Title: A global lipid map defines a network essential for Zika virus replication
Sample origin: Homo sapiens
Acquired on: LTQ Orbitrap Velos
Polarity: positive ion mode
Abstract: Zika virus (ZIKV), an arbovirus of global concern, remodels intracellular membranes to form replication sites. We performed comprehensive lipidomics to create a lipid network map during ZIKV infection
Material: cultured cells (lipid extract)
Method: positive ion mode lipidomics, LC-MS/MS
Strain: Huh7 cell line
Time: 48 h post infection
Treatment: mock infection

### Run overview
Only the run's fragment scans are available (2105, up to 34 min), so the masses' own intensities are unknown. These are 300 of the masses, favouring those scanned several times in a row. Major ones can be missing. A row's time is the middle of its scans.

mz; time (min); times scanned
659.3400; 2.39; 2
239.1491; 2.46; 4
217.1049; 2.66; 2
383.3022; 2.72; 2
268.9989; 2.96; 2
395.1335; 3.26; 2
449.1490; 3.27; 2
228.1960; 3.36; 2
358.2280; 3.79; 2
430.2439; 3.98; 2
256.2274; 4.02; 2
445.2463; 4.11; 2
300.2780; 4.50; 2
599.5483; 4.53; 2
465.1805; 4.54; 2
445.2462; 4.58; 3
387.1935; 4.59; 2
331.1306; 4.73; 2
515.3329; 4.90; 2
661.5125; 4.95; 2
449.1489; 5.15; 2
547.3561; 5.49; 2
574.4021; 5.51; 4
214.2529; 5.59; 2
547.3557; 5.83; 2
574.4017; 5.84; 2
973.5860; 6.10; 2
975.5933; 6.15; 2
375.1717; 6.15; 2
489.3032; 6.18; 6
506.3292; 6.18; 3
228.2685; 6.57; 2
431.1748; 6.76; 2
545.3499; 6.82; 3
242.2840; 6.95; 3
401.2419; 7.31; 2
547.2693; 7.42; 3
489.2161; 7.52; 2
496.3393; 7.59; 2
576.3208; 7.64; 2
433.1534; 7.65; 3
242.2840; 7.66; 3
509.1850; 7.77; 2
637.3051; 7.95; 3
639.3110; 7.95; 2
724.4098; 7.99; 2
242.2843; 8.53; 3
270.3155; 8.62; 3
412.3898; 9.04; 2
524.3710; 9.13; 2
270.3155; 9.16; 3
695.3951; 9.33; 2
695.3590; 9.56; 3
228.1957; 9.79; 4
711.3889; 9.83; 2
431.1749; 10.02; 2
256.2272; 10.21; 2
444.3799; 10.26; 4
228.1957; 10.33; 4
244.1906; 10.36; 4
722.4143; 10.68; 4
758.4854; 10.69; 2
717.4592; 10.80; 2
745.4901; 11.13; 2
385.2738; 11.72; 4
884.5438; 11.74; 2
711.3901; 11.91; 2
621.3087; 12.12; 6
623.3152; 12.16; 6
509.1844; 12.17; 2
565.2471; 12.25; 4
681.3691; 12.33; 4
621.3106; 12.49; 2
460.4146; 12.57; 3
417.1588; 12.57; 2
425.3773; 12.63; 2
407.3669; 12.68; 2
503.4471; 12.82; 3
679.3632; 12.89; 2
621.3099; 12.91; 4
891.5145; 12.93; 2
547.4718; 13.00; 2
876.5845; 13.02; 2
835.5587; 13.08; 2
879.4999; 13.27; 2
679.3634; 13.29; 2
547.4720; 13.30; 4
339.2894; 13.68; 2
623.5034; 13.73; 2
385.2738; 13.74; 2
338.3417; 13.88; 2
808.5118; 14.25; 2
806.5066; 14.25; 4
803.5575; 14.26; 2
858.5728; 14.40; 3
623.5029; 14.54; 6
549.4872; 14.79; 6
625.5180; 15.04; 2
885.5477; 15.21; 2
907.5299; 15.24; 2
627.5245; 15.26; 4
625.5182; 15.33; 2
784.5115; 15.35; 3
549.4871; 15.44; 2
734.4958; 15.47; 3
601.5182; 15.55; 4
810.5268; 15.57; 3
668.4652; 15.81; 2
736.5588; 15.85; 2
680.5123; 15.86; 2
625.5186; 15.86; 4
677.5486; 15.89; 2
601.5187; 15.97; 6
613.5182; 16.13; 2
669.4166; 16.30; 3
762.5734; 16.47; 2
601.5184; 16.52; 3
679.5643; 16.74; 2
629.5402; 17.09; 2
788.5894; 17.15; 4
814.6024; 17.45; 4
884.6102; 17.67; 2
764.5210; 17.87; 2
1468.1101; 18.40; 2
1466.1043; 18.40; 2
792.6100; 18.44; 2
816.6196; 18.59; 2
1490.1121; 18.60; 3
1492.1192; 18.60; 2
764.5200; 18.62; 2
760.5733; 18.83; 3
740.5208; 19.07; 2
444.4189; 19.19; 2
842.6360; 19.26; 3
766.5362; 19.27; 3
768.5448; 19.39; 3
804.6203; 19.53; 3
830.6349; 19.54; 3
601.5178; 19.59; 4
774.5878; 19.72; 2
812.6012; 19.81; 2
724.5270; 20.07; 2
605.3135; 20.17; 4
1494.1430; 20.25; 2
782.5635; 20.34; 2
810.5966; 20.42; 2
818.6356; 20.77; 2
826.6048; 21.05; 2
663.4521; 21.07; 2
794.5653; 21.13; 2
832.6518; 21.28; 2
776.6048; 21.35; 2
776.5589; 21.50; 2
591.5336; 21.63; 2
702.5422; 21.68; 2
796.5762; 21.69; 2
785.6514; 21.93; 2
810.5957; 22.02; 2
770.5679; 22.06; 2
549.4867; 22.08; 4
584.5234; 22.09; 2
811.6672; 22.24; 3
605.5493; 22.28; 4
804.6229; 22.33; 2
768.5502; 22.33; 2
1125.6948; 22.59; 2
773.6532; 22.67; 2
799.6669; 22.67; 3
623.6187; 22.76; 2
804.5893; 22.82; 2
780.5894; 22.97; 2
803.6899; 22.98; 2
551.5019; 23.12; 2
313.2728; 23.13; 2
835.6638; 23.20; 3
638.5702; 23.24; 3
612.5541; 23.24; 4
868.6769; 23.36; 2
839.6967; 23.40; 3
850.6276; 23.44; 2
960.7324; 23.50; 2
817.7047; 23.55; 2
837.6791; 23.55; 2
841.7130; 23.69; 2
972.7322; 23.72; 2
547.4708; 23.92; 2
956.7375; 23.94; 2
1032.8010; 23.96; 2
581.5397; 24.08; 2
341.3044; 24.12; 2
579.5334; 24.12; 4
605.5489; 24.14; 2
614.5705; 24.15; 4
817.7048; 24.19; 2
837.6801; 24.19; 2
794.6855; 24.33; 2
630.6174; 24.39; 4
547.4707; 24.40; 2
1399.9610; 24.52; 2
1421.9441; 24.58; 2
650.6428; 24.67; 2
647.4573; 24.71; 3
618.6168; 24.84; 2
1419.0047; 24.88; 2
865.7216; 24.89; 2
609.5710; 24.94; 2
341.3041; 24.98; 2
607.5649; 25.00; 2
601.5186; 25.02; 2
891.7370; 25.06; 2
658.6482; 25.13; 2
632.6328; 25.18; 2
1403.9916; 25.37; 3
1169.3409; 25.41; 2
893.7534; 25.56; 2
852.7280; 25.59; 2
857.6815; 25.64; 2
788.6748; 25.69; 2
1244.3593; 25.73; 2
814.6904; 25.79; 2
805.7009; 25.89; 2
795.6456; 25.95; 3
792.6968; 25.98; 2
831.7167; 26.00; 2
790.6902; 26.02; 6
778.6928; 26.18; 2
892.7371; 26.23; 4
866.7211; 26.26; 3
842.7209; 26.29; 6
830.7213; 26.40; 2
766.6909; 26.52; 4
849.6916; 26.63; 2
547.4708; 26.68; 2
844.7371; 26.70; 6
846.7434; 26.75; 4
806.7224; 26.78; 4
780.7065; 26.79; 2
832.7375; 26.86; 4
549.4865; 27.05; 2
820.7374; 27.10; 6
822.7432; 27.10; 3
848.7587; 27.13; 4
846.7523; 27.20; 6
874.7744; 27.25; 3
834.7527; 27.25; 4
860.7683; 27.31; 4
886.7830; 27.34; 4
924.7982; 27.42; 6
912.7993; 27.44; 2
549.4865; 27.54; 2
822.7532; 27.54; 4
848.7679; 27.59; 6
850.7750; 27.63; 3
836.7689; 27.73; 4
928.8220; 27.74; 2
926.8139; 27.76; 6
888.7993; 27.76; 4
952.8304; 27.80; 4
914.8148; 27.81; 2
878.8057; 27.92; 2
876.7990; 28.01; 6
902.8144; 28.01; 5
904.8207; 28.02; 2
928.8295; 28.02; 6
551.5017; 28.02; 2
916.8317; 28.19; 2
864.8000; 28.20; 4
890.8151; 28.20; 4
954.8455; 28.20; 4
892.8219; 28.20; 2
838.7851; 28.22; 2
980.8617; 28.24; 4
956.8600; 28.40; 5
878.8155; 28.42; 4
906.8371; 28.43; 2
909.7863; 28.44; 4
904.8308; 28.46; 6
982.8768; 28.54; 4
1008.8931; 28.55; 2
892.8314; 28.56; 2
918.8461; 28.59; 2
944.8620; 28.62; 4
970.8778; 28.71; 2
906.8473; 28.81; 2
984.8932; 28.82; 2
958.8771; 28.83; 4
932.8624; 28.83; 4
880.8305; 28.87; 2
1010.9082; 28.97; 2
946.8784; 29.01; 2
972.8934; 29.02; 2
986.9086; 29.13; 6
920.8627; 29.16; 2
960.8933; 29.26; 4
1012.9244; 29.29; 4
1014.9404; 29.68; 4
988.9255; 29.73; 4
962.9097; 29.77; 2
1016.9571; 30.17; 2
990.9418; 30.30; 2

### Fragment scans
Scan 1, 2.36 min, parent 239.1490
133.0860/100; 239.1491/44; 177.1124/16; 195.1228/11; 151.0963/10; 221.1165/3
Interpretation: Best structure, with high confidence: pentaethylene glycol, OCCOCCOCCOCCOCCO (C10H22O6, [M+H]+). Class: Organooxygen compounds.
Possible structures for C10H22O6 [M+H]+ (probability):
pentaethylene glycol, OCCOCCOCCOCCOCCO 0.93
something else 0.07
Peak assignments:
133.0860 C6H13O3+ from *CCOCCOCCO
151.0963 C6H15O4+ from *OCCOCCOCCO
177.1124 C8H17O4+ from *CCOCCOCCOCCO
195.1228 C8H19O5+ (C2H4O lost)
239.1491 C10H23O6+ (precursor)

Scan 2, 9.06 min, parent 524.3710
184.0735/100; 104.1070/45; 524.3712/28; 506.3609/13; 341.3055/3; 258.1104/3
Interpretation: [M+H]+ of LPC 18:0, C26H54NO7P (rule-based lipid annotation).
Peak assignments:
104.1070 C5H14NO+
184.0735 C5H15NO4P+
506.3609 C26H53NO6P+ (H2O lost)
524.3712 C26H55NO7P+ (precursor)

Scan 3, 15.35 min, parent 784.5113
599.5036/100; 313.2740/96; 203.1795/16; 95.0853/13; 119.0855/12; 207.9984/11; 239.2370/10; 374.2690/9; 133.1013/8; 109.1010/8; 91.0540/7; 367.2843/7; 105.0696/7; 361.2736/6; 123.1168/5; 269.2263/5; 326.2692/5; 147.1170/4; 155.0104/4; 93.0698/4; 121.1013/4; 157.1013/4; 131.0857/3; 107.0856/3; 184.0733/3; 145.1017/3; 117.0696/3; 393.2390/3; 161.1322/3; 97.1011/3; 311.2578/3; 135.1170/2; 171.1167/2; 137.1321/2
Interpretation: phosphatidylserine; PS 36:4; C42H74NO10P; [M+H]+.
Peak assignments:
91.0540 C7H7+
93.0698 C7H9+
95.0853 C7H11+
105.0696 C8H9+
109.1010 C8H13+
119.0855 C9H11+
121.1013 C9H13+
123.1168 C9H15+
133.1013 C10H13+
147.1170 C11H15+
155.0104 C3H8O5P+
203.1795 C15H23+
239.2370 C16H31O+
269.2263 C20H29+
313.2740 C19H37O3+
326.2692 C19H36NO3+
361.2736 C23H37O3+
367.2843 C22H39O4+
374.2690 C23H36NO3+
599.5036 C39H67O4+

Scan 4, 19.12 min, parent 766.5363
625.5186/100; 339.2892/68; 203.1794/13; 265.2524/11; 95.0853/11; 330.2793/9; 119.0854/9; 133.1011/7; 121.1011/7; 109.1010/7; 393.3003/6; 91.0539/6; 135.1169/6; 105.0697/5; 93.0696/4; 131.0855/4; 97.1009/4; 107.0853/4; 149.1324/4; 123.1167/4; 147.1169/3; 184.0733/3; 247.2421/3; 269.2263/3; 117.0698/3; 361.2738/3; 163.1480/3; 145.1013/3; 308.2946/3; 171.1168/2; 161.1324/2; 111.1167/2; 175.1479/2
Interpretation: Fragments are those of a phosphatidylethanolamine. Mass fits PE 38:5, C43H76NO8P, as [M+H]+.
Peak assignments:
91.0539 C7H7+
93.0696 C7H9+
95.0853 C7H11+
105.0697 C8H9+
109.1010 C8H13+
119.0854 C9H11+
121.1011 C9H13+
131.0855 C10H11+
133.1011 C10H13+
135.1169 C10H15+
203.1794 C15H23+
265.2524 C18H33O+
330.2793 C22H36NO+
339.2892 C21H39O3+
393.3003 C24H41O4+
625.5186 C41H69O4+

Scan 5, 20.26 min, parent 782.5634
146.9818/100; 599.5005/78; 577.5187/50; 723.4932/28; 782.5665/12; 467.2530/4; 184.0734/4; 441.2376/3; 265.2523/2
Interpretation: Lipid PC 34:1 (C42H82NO8P, [M+Na]+); chains and positions are not fixed.
Peak assignments:
146.9818 C2H5NaO4P+
467.2530 C23H41NaO6P+
723.4932 C39H73NaO8P+ (C3H9N lost)
782.5665 C42H82NNaO8P+ (precursor)

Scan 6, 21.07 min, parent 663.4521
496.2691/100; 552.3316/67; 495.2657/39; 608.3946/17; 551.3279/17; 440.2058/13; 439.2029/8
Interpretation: [M+H]+ of C42H63O4P, probably Tris(2,4-di-tert-butylphenyl)phosphate, CC(C)(C)c1ccc(OP(=O)(Oc2ccc(C(C)(C)C)cc2C(C)(C)C)Oc2ccc(C(C)(C)C)cc2C(C)(C)C)c(C(C)(C)C)c1.

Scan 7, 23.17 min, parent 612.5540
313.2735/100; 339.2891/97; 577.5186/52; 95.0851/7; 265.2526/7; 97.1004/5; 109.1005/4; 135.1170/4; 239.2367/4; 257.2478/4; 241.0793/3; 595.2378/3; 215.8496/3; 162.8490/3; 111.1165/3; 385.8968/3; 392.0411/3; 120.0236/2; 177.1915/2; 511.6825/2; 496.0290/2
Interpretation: Level 3: DG 16:0_18:1 | C37H70O5 | [M+NH4]+. Chain lengths come from the fragments; sn-positions and double-bond positions are open.
Peak assignments:
95.0851 C7H11+
97.1004 C7H13+
109.1005 C8H13+
135.1170 C10H15+
239.2367 C16H31O+
265.2526 C18H33O+
313.2735 C19H37O3+
339.2891 C21H39O3+
577.5186 C37H69O4+ (H2O + NH3 lost)

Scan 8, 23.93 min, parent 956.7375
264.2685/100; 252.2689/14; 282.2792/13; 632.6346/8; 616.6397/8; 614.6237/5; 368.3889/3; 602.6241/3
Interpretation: A weak lead: Hex2Cer 42:1;O2, C54H103NO13, [M+H-H2O]+.
Peak assignments:
252.2689 C17H34N+
264.2685 C18H34N+
282.2792 C18H36NO+
614.6237 C42H80NO+
616.6397 C42H82NO+
632.6346 C42H82NO2+

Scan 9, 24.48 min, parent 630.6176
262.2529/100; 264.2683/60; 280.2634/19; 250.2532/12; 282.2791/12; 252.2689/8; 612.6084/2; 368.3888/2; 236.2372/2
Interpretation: Cer 42:2;O2, C42H81NO3, [M+H-H2O]+; ceramide by its class-specific fragments.
Peak assignments:
250.2532 C17H32N+
252.2689 C17H34N+
262.2529 C18H32N+
264.2683 C18H34N+
280.2634 C18H34NO+
282.2791 C18H36NO+

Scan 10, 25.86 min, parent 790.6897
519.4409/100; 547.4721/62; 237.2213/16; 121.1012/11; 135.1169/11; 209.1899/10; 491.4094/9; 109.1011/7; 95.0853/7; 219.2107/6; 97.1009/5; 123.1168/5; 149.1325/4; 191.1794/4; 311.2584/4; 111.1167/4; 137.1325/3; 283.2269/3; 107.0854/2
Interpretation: Level 3: TG 46:3 | C49H88O6 | [M+NH4]+. Sum composition; the individual chains are not resolved.
Peak assignments:
95.0853 C7H11+
97.1009 C7H13+
109.1011 C8H13+
121.1012 C9H13+
123.1168 C9H15+
135.1169 C10H15+
149.1325 C11H17+
191.1794 C14H23+
209.1899 C14H25O+
219.2107 C16H27+
237.2213 C16H29O+
311.2584 C19H35O3+
491.4094 C31H55O4+
519.4409 C33H59O4+
547.4721 C35H63O4+

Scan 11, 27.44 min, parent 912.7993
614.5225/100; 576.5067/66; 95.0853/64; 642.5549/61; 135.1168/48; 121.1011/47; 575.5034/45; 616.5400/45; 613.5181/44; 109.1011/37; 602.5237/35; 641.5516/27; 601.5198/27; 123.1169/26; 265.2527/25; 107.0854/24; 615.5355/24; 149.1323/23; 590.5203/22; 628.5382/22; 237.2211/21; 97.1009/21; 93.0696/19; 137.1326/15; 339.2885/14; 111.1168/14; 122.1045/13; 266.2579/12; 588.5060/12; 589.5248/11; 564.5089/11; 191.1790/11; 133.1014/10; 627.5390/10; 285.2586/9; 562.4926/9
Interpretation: triacylglycerol; TG 55:5; C58H102O6; [M+NH4]+.
Peak assignments:
93.0696 C7H9+
95.0853 C7H11+
97.1009 C7H13+
107.0854 C8H11+
109.1011 C8H13+
111.1168 C8H15+
121.1011 C9H13+
123.1169 C9H15+
133.1014 C10H13+
135.1168 C10H15+
137.1326 C10H17+
149.1323 C11H17+
191.1790 C14H23+
237.2211 C16H29O+
265.2527 C18H33O+
285.2586 C21H33+
339.2885 C21H39O3+
575.5034 C37H67O4+
601.5198 C39H69O4+
602.5237 C39H70O4+•
613.5181 C40H69O4+
615.5355 C40H71O4+
616.5400 C40H72O4+•
641.5516 C42H73O4+
642.5549 C42H74O4+•

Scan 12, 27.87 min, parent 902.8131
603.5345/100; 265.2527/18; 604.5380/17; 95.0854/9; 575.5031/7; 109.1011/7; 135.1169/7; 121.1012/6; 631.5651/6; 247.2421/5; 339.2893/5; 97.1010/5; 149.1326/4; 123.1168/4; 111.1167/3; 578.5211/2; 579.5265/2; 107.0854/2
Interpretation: triacylglycerol; TG 54:3; C57H104O6; [M+NH4]+.
Peak assignments:
95.0854 C7H11+
97.1010 C7H13+
109.1011 C8H13+
121.1012 C9H13+
135.1169 C10H15+
247.2421 C18H31+
265.2527 C18H33O+
339.2893 C21H39O3+
575.5031 C37H67O4+
603.5345 C39H71O4+
631.5651 C41H75O4+

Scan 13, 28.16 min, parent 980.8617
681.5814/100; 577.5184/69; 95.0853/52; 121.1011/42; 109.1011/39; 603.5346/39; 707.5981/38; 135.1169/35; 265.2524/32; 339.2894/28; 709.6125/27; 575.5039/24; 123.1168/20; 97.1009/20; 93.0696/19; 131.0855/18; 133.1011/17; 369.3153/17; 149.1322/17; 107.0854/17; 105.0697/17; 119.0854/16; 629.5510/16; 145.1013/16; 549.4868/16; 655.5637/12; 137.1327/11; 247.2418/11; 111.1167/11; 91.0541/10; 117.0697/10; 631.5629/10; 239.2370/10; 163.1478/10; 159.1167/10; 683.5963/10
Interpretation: Lipid: TG 60:6 (C63H110O6, [M+NH4]+).
Peak assignments:
91.0541 C7H7+
93.0696 C7H9+
95.0853 C7H11+
97.1009 C7H13+
105.0697 C8H9+
107.0854 C8H11+
109.1011 C8H13+
111.1167 C8H15+
117.0697 C9H9+
119.0854 C9H11+
121.1011 C9H13+
123.1168 C9H15+
131.0855 C10H11+
133.1011 C10H13+
135.1169 C10H15+
137.1327 C10H17+
145.1013 C11H13+
149.1322 C11H17+
159.1167 C12H15+
163.1478 C12H19+
239.2370 C16H31O+
247.2418 C18H31+
265.2524 C18H33O+
339.2894 C21H39O3+
369.3153 C26H41O+
549.4868 C35H65O4+
575.5039 C37H67O4+
577.5184 C37H69O4+
603.5346 C39H71O4+
629.5510 C41H73O4+
631.5629 C41H75O4+
655.5637 C43H75O4+
681.5814 C45H77O4+
683.5963 C45H79O4+
707.5981 C47H79O4+
709.6125 C47H81O4+

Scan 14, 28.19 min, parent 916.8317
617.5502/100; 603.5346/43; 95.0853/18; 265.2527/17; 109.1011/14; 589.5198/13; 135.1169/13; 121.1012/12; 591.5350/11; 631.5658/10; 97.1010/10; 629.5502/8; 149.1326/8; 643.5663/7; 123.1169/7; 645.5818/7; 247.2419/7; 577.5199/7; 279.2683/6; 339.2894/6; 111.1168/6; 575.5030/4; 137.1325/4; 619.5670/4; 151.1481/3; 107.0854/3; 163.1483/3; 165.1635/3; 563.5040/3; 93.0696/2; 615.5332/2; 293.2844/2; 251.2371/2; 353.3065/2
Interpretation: triacylglycerol; TG 55:3; C58H106O6; [M+NH4]+.
Peak assignments:
95.0853 C7H11+
97.1010 C7H13+
109.1011 C8H13+
111.1168 C8H15+
121.1012 C9H13+
123.1169 C9H15+
135.1169 C10H15+
149.1326 C11H17+
247.2419 C18H31+
265.2527 C18H33O+
279.2683 C19H35O+
339.2894 C21H39O3+
575.5030 C37H67O4+
577.5199 C37H69O4+
589.5198 C38H69O4+
591.5350 C38H71O4+
603.5346 C39H71O4+
617.5502 C40H73O4+
629.5502 C41H73O4+
631.5658 C41H75O4+
643.5663 C42H75O4+
645.5818 C42H77O4+

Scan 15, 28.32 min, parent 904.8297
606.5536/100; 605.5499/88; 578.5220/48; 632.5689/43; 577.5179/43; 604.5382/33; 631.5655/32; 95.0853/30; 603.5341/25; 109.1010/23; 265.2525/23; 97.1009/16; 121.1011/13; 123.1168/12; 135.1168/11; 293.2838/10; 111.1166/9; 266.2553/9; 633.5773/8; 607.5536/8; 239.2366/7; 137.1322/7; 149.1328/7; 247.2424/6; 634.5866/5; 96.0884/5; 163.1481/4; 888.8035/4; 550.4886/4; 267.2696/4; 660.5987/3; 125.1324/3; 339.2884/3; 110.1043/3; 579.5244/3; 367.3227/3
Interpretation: Level 3: TG 54:2 | C57H106O6 | [M+NH4]+.
Peak assignments:
95.0853 C7H11+
97.1009 C7H13+
109.1010 C8H13+
111.1166 C8H15+
121.1011 C9H13+
123.1168 C9H15+
135.1168 C10H15+
137.1322 C10H17+
149.1328 C11H17+
163.1481 C12H19+
239.2366 C16H31O+
247.2424 C18H31+
265.2525 C18H33O+
293.2838 C20H37O+
577.5179 C37H69O4+
603.5341 C39H71O4+
605.5499 C39H73O4+
631.5655 C41H75O4+
888.8035 C56H106NO6+ (CH4 lost)

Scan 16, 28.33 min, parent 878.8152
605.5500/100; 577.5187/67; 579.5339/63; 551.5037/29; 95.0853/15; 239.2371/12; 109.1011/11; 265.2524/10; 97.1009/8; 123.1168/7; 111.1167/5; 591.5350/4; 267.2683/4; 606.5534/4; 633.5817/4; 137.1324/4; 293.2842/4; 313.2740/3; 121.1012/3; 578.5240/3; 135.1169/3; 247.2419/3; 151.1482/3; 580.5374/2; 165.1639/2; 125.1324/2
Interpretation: Level 3: TG 52:1 | C55H104O6 | [M+NH4]+.
Peak assignments:
95.0853 C7H11+
97.1009 C7H13+
109.1011 C8H13+
111.1167 C8H15+
123.1168 C9H15+
239.2371 C16H31O+
265.2524 C18H33O+
267.2683 C18H35O+
551.5037 C35H67O4+
577.5187 C37H69O4+
579.5339 C37H71O4+
591.5350 C38H71O4+
605.5500 C39H73O4+

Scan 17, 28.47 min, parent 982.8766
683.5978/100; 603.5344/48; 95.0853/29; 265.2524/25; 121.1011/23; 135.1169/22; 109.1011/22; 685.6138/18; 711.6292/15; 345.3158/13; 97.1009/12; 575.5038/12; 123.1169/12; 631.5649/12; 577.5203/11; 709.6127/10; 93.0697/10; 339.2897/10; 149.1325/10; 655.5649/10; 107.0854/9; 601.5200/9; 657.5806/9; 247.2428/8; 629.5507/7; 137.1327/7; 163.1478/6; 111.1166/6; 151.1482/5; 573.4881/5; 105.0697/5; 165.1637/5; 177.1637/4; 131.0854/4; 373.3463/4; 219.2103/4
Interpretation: Lipid: TG 60:5 (C63H112O6, [M+NH4]+).
Peak assignments:
93.0697 C7H9+
95.0853 C7H11+
97.1009 C7H13+
105.0697 C8H9+
107.0854 C8H11+
109.1011 C8H13+
111.1166 C8H15+
121.1011 C9H13+
123.1169 C9H15+
131.0854 C10H11+
135.1169 C10H15+
137.1327 C10H17+
149.1325 C11H17+
151.1482 C11H19+
163.1478 C12H19+
165.1637 C12H21+
177.1637 C13H21+
247.2428 C18H31+
265.2524 C18H33O+
339.2897 C21H39O3+
345.3158 C24H41O+
373.3463 C26H45O+
573.4881 C37H65O4+
575.5038 C37H67O4+
577.5203 C37H69O4+
601.5200 C39H69O4+
603.5344 C39H71O4+
629.5507 C41H73O4+
631.5649 C41H75O4+
655.5649 C43H75O4+
657.5806 C43H77O4+
683.5978 C45H79O4+
685.6138 C45H81O4+
709.6127 C47H81O4+
711.6292 C47H83O4+

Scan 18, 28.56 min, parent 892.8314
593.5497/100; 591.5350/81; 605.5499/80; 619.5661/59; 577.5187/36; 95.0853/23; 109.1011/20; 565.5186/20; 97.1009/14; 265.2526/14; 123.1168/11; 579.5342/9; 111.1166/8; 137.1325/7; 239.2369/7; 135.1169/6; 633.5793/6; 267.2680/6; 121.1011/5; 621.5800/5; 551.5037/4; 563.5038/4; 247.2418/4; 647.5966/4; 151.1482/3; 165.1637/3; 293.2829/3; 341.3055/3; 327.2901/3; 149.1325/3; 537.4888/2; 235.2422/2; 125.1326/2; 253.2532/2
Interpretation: Lipid: TG 53:1 (C56H106O6, [M+NH4]+).
Peak assignments:
95.0853 C7H11+
97.1009 C7H13+
109.1011 C8H13+
111.1166 C8H15+
121.1011 C9H13+
123.1168 C9H15+
135.1169 C10H15+
137.1325 C10H17+
239.2369 C16H31O+
265.2526 C18H33O+
267.2680 C18H35O+
551.5037 C35H67O4+
563.5038 C36H67O4+
565.5186 C36H69O4+
577.5187 C37H69O4+
579.5342 C37H71O4+
591.5350 C38H71O4+
593.5497 C38H73O4+
605.5499 C39H73O4+
619.5661 C40H75O4+
621.5800 C40H77O4+
633.5793 C41H77O4+

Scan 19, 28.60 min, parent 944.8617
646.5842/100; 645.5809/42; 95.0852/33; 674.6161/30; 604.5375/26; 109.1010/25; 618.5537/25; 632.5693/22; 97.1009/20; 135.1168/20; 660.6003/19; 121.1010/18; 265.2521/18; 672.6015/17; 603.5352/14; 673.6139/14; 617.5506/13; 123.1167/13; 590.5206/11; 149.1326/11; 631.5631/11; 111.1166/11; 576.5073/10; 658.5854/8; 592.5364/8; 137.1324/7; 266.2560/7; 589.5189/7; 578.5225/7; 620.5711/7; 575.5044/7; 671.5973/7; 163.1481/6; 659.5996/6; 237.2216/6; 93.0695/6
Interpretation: triacylglycerol; TG 57:3; C60H110O6; [M+NH4]+. Sum composition; the individual chains are not resolved.
Peak assignments:
93.0695 C7H9+
95.0852 C7H11+
97.1009 C7H13+
109.1010 C8H13+
111.1166 C8H15+
121.1010 C9H13+
123.1167 C9H15+
135.1168 C10H15+
137.1324 C10H17+
149.1326 C11H17+
163.1481 C12H19+
237.2216 C16H29O+
265.2521 C18H33O+
575.5044 C37H67O4+
589.5189 C38H69O4+
603.5352 C39H71O4+
617.5506 C40H73O4+
631.5631 C41H75O4+
645.5809 C42H77O4+
659.5996 C43H79O4+
671.5973 C44H79O4+
673.6139 C44H81O4+

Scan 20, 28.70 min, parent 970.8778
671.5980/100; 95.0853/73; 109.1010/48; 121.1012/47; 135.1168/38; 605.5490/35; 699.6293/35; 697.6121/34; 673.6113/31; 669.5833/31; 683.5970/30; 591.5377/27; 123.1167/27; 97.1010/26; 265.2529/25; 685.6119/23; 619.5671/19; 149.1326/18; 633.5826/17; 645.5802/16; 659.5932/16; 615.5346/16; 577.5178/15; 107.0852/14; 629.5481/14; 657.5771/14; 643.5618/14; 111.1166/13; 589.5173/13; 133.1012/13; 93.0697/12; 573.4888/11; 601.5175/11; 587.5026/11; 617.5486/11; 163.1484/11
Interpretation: triacylglycerol; TG 59:4; C62H112O6; [M+NH4]+.
Peak assignments:
93.0697 C7H9+
95.0853 C7H11+
97.1010 C7H13+
107.0852 C8H11+
109.1010 C8H13+
111.1166 C8H15+
121.1012 C9H13+
123.1167 C9H15+
133.1012 C10H13+
135.1168 C10H15+
149.1326 C11H17+
163.1484 C12H19+
265.2529 C18H33O+
573.4888 C37H65O4+
577.5178 C37H69O4+
587.5026 C38H67O4+
589.5173 C38H69O4+
601.5175 C39H69O4+
605.5490 C39H73O4+
615.5346 C40H71O4+
617.5486 C40H73O4+
619.5671 C40H75O4+
629.5481 C41H73O4+
633.5826 C41H77O4+
645.5802 C42H77O4+
669.5833 C44H77O4+
671.5980 C44H79O4+
673.6113 C44H81O4+
683.5970 C45H79O4+
685.6119 C45H81O4+
697.6121 C46H81O4+
699.6293 C46H83O4+

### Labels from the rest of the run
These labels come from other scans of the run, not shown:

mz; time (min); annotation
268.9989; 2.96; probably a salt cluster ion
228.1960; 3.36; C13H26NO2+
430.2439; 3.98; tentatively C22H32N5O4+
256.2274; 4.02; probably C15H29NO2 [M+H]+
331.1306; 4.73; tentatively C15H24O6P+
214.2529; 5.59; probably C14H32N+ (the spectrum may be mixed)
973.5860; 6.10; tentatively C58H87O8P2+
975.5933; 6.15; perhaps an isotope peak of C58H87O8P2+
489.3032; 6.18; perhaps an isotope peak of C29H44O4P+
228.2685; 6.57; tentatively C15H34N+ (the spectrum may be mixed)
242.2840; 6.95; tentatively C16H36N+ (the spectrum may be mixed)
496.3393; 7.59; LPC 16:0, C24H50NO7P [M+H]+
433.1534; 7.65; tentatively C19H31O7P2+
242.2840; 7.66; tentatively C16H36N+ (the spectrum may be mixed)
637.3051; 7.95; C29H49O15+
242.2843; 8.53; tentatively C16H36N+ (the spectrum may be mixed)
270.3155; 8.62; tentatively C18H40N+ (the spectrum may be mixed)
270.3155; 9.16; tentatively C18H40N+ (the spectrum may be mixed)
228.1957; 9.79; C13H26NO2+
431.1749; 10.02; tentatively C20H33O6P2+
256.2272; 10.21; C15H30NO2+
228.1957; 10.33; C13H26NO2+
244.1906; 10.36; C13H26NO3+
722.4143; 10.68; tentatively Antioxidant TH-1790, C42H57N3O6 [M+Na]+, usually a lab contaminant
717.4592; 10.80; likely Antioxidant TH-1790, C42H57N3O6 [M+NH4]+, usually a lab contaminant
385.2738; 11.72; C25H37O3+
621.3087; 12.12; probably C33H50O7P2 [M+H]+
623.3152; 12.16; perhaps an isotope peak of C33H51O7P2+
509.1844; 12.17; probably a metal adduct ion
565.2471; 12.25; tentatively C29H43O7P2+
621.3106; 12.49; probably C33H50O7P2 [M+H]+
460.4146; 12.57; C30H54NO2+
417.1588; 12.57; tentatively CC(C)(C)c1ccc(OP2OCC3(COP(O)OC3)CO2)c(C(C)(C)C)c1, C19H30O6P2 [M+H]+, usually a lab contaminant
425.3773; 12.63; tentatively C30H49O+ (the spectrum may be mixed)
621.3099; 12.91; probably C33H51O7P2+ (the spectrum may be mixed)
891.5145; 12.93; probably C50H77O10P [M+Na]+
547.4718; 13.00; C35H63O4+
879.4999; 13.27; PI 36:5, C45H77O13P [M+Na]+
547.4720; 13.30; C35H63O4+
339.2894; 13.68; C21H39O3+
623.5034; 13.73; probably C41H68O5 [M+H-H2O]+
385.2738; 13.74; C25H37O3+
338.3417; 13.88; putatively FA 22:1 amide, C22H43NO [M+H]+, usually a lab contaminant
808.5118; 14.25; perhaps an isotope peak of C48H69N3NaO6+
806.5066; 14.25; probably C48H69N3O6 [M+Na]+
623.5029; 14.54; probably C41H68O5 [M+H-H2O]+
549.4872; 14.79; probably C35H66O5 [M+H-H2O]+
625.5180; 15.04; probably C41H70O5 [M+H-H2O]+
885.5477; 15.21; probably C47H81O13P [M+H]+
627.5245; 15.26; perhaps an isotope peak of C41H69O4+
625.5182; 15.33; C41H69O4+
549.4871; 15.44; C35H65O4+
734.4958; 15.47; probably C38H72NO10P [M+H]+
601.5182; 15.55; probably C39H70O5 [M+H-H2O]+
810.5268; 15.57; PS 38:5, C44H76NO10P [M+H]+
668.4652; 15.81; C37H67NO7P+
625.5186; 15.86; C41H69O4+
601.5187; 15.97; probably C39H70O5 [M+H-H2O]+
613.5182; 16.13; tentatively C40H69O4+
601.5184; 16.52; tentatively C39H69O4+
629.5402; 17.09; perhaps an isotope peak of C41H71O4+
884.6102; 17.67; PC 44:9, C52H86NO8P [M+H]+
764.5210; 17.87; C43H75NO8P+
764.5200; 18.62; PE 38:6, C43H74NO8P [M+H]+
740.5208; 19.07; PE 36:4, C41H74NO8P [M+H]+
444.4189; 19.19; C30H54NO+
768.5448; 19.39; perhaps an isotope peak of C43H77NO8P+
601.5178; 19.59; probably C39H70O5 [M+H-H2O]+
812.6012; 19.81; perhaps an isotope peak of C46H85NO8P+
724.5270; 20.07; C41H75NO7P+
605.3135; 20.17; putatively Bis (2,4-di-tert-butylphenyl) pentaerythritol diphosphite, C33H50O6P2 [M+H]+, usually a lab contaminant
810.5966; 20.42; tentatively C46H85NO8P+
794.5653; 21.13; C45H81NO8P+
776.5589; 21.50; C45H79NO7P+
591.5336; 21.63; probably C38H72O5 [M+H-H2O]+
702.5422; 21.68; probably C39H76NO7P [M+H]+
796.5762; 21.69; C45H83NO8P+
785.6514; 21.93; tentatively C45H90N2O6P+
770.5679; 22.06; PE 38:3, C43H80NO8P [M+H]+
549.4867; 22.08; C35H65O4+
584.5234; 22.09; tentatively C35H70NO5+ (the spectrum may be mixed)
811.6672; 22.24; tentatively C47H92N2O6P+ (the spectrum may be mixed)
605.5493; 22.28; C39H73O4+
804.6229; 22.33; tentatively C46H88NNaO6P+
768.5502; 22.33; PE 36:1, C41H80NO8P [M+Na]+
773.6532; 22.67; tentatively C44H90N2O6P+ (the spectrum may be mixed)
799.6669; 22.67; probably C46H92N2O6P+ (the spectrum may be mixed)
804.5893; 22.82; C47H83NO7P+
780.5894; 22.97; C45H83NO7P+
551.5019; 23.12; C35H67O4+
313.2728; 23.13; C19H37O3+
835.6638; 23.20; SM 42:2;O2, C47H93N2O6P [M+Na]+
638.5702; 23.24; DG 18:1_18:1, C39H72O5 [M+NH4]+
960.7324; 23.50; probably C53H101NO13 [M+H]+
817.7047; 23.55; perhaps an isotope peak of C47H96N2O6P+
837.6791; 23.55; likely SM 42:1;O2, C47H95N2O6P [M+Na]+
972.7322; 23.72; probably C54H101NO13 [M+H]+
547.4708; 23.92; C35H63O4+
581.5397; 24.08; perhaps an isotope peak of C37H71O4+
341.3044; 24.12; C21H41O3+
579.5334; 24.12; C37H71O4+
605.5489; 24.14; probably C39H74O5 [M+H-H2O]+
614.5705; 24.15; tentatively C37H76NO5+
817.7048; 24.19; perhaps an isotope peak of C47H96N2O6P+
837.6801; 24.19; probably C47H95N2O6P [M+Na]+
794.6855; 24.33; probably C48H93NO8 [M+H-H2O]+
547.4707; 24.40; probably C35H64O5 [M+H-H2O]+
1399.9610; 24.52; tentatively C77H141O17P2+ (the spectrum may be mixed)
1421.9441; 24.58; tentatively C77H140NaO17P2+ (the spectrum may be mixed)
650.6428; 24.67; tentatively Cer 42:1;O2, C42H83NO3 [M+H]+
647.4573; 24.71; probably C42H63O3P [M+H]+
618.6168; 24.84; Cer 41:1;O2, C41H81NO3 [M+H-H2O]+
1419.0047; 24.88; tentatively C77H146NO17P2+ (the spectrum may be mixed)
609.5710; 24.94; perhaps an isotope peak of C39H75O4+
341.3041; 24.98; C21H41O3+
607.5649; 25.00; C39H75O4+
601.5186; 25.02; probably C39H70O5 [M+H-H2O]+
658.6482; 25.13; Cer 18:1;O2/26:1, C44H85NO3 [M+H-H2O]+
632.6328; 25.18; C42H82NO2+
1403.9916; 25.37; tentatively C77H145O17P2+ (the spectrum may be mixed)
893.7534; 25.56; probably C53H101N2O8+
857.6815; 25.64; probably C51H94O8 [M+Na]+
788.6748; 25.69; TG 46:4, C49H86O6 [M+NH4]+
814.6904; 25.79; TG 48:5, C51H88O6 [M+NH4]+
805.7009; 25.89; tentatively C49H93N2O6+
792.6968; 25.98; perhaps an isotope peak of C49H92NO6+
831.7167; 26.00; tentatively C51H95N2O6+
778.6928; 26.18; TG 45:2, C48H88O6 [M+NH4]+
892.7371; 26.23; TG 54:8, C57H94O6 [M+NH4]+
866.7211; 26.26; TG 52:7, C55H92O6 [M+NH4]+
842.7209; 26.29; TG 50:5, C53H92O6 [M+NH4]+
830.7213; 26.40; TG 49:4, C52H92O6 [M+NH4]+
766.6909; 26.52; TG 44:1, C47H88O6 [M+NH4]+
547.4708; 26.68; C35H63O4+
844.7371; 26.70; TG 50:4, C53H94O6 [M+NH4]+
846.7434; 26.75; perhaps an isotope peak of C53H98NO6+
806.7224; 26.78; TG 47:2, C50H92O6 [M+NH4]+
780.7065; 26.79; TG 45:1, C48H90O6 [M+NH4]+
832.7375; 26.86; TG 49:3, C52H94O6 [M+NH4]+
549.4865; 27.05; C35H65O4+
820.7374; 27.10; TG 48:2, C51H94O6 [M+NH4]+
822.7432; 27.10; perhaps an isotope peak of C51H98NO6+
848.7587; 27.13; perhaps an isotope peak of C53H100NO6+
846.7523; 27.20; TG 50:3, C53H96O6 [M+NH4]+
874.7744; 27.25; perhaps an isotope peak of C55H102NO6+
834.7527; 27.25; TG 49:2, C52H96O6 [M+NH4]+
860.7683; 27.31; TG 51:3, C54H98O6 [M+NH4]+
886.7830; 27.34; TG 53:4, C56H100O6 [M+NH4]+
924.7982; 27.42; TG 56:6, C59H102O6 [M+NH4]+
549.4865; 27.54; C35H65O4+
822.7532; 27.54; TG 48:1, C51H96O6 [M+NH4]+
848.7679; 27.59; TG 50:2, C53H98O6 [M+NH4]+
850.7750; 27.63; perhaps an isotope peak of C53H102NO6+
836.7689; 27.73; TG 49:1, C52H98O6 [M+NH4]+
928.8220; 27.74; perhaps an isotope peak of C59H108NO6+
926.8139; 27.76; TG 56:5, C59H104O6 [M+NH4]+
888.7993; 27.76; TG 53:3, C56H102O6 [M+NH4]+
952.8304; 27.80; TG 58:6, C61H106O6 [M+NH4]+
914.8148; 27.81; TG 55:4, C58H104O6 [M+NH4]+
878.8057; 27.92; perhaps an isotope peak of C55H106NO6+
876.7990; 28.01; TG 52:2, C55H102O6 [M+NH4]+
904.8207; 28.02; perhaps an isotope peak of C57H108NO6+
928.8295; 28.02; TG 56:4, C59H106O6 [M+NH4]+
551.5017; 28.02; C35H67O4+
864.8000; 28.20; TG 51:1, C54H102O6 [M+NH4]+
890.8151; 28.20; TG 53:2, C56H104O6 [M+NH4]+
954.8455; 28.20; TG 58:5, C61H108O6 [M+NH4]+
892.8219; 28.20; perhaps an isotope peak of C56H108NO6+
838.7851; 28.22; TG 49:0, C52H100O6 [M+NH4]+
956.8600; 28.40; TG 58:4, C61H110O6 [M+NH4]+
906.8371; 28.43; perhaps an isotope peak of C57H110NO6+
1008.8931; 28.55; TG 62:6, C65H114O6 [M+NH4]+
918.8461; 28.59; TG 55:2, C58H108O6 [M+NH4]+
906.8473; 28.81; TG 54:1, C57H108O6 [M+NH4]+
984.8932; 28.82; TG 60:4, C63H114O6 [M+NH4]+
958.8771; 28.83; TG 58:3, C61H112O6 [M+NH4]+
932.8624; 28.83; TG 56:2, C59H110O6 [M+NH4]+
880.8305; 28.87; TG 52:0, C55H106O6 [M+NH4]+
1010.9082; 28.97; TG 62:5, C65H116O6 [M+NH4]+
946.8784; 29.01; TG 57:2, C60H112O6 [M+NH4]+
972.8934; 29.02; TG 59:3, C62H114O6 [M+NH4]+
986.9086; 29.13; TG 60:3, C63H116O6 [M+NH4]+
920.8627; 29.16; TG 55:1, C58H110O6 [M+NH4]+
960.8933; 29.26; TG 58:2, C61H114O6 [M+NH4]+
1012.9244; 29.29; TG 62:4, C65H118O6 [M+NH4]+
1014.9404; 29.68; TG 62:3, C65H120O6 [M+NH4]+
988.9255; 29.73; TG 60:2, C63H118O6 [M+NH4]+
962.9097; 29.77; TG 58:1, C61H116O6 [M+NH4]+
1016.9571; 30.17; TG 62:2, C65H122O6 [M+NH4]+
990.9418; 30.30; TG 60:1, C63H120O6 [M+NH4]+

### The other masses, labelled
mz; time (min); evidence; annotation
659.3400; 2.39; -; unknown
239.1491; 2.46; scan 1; pentaethylene glycol, C10H22O6 [M+H]+, usually a lab contaminant
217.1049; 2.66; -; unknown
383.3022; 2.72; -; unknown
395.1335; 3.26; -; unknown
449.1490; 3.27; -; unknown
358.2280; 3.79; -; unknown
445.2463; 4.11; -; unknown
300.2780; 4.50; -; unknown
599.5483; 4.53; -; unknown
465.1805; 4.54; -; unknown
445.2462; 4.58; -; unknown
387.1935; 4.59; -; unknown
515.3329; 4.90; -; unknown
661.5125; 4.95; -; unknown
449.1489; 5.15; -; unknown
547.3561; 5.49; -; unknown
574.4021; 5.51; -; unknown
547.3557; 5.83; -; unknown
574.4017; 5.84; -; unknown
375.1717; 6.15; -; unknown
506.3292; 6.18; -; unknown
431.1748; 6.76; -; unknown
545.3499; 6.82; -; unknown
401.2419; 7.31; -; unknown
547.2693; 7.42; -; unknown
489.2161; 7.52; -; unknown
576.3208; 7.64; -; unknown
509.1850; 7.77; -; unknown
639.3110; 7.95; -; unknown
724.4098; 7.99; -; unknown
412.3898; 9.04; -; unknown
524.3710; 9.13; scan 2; LPC 18:0, C26H54NO7P [M+H]+
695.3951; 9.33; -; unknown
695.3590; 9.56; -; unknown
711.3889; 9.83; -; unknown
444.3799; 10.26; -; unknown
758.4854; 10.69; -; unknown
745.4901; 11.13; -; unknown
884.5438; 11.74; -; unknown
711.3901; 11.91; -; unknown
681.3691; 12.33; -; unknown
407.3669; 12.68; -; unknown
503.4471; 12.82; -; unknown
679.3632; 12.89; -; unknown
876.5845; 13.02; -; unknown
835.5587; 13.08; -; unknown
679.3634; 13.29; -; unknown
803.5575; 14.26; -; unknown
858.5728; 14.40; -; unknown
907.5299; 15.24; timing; probably [M+Na]+ of the molecule that gives 885.5477 (C47H81O13P)
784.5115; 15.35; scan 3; PS 36:4, C42H74NO10P [M+H]+
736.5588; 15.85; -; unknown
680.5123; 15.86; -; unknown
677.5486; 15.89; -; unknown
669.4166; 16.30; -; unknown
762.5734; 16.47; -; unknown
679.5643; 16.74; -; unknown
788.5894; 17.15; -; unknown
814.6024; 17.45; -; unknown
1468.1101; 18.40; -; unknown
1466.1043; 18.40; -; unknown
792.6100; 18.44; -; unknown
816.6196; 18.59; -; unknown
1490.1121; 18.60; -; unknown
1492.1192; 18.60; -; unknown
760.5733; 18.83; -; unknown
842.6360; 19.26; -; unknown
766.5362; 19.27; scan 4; PE 38:5, C43H76NO8P [M+H]+
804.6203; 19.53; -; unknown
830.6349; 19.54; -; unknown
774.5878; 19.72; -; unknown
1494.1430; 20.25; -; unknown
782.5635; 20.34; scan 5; PC 34:1, C42H82NO8P [M+Na]+
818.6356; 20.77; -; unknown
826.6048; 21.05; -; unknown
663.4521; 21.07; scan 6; likely Tris(2,4-di-tert-butylphenyl)phosphate, C42H63O4P [M+H]+, usually a lab contaminant
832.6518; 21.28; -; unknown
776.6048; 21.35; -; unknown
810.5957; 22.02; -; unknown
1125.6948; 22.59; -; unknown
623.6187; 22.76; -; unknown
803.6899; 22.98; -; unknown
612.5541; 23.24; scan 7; DG 16:0_18:1, C37H70O5 [M+NH4]+
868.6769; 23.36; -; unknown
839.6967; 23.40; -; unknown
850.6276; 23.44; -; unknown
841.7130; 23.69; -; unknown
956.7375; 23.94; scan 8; tentatively Hex2Cer 42:1;O2, C54H103NO13 [M+H-H2O]+
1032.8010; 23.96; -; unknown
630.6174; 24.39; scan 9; Cer 42:2;O2, C42H81NO3 [M+H-H2O]+
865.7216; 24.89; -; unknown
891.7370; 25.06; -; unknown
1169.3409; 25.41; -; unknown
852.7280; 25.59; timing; probably [M+NH4]+ of the molecule that gives 857.6815 (C51H94O8)
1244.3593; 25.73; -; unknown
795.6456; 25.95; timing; probably [M+Na]+ of the molecule that gives 790.6902 (TG 46:3)
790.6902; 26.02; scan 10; TG 46:3, C49H88O6 [M+NH4]+
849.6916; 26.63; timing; probably [M+Na]+ of the molecule that gives 844.7371 (TG 50:4)
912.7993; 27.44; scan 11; TG 55:5, C58H102O6 [M+NH4]+
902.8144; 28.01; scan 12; TG 54:3, C57H104O6 [M+NH4]+
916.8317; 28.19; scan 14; TG 55:3, C58H106O6 [M+NH4]+
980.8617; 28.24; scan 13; TG 60:6, C63H110O6 [M+NH4]+
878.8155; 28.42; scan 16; TG 52:1, C55H104O6 [M+NH4]+
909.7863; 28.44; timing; probably [M+Na]+ of the molecule that gives 904.8308 (TG 54:2)
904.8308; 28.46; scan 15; TG 54:2, C57H106O6 [M+NH4]+
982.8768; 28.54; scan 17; TG 60:5, C63H112O6 [M+NH4]+
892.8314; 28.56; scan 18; TG 53:1, C56H106O6 [M+NH4]+
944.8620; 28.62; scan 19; TG 57:3, C60H110O6 [M+NH4]+
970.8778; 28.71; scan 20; TG 59:4, C62H112O6 [M+NH4]+

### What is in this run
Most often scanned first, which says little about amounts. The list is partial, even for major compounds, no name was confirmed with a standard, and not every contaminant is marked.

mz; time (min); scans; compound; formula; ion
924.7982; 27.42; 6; TG 56:6; C59H102O6; [M+NH4]+
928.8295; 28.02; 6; TG 56:4; C59H106O6; [M+NH4]+
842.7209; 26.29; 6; TG 50:5; C53H92O6; [M+NH4]+
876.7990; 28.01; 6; TG 52:2; C55H102O6; [M+NH4]+
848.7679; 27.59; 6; TG 50:2; C53H98O6; [M+NH4]+
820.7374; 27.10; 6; TG 48:2; C51H94O6; [M+NH4]+
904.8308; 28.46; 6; TG 54:2; C57H106O6; [M+NH4]+
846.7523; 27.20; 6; TG 50:3; C53H96O6; [M+NH4]+
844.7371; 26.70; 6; TG 50:4; C53H94O6; [M+NH4]+
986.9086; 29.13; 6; TG 60:3; C63H116O6; [M+NH4]+
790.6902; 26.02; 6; TG 46:3; C49H88O6; [M+NH4]+
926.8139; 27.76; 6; TG 56:5; C59H104O6; [M+NH4]+
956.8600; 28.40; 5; TG 58:4; C61H110O6; [M+NH4]+
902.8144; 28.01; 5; TG 54:3; C57H104O6; [M+NH4]+
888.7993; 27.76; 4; TG 53:3; C56H102O6; [M+NH4]+
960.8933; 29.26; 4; TG 58:2; C61H114O6; [M+NH4]+
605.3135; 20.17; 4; putatively Bis (2,4-di-tert-butylphenyl) pentaerythritol diphosphite, usually a lab contaminant; C33H50O6P2; [M+H]+
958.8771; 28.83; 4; TG 58:3; C61H112O6; [M+NH4]+
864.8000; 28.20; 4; TG 51:1; C54H102O6; [M+NH4]+
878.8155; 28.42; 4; TG 52:1; C55H104O6; [M+NH4]+
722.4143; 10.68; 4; tentatively Antioxidant TH-1790, usually a lab contaminant; C42H57N3O6; [M+Na]+
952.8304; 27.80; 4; TG 58:6; C61H106O6; [M+NH4]+
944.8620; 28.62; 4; TG 57:3; C60H110O6; [M+NH4]+
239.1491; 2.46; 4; pentaethylene glycol, usually a lab contaminant; C10H22O6; [M+H]+
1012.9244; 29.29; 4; TG 62:4; C65H118O6; [M+NH4]+
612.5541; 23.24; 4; DG 16:0_18:1; C37H70O5; [M+NH4]+
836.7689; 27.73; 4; TG 49:1; C52H98O6; [M+NH4]+
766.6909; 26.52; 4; TG 44:1; C47H88O6; [M+NH4]+
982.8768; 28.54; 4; TG 60:5; C63H112O6; [M+NH4]+
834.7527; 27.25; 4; TG 49:2; C52H96O6; [M+NH4]+
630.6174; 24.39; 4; Cer 42:2;O2; C42H81NO3; [M+H-H2O]+
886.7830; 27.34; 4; TG 53:4; C56H100O6; [M+NH4]+
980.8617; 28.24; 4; TG 60:6; C63H110O6; [M+NH4]+
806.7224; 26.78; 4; TG 47:2; C50H92O6; [M+NH4]+
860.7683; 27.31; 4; TG 51:3; C54H98O6; [M+NH4]+
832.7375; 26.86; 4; TG 49:3; C52H94O6; [M+NH4]+
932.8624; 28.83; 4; TG 56:2; C59H110O6; [M+NH4]+
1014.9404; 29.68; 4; TG 62:3; C65H120O6; [M+NH4]+
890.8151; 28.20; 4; TG 53:2; C56H104O6; [M+NH4]+
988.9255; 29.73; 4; TG 60:2; C63H118O6; [M+NH4]+
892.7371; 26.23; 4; TG 54:8; C57H94O6; [M+NH4]+
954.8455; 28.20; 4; TG 58:5; C61H108O6; [M+NH4]+
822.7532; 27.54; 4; TG 48:1; C51H96O6; [M+NH4]+
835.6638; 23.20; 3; SM 42:2;O2; C47H93N2O6P; [M+Na]+
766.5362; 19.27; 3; PE 38:5; C43H76NO8P; [M+H]+
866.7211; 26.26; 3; TG 52:7; C55H92O6; [M+NH4]+
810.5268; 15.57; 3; PS 38:5; C44H76NO10P; [M+H]+
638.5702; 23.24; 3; DG 18:1_18:1; C39H72O5; [M+NH4]+
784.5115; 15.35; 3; PS 36:4; C42H74NO10P; [M+H]+
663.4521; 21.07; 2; likely Tris(2,4-di-tert-butylphenyl)phosphate, usually a lab contaminant; C42H63O4P; [M+H]+
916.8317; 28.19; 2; TG 55:3; C58H106O6; [M+NH4]+
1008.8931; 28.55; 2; TG 62:6; C65H114O6; [M+NH4]+
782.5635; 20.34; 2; PC 34:1; C42H82NO8P; [M+Na]+
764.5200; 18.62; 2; PE 38:6; C43H74NO8P; [M+H]+
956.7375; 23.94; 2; tentatively Hex2Cer 42:1;O2; C54H103NO13; [M+H-H2O]+
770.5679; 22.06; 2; PE 38:3; C43H80NO8P; [M+H]+
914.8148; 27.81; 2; TG 55:4; C58H104O6; [M+NH4]+
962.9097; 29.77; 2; TG 58:1; C61H116O6; [M+NH4]+
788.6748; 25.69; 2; TG 46:4; C49H86O6; [M+NH4]+
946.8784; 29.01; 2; TG 57:2; C60H112O6; [M+NH4]+
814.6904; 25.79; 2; TG 48:5; C51H88O6; [M+NH4]+
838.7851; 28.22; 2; TG 49:0; C52H100O6; [M+NH4]+
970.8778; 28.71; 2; TG 59:4; C62H112O6; [M+NH4]+
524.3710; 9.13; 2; LPC 18:0; C26H54NO7P; [M+H]+
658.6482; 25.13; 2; Cer 18:1;O2/26:1; C44H85NO3; [M+H-H2O]+
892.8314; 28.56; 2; TG 53:1; C56H106O6; [M+NH4]+
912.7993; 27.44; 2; TG 55:5; C58H102O6; [M+NH4]+
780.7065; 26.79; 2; TG 45:1; C48H90O6; [M+NH4]+
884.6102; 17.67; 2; PC 44:9; C52H86NO8P; [M+H]+
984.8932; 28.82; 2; TG 60:4; C63H114O6; [M+NH4]+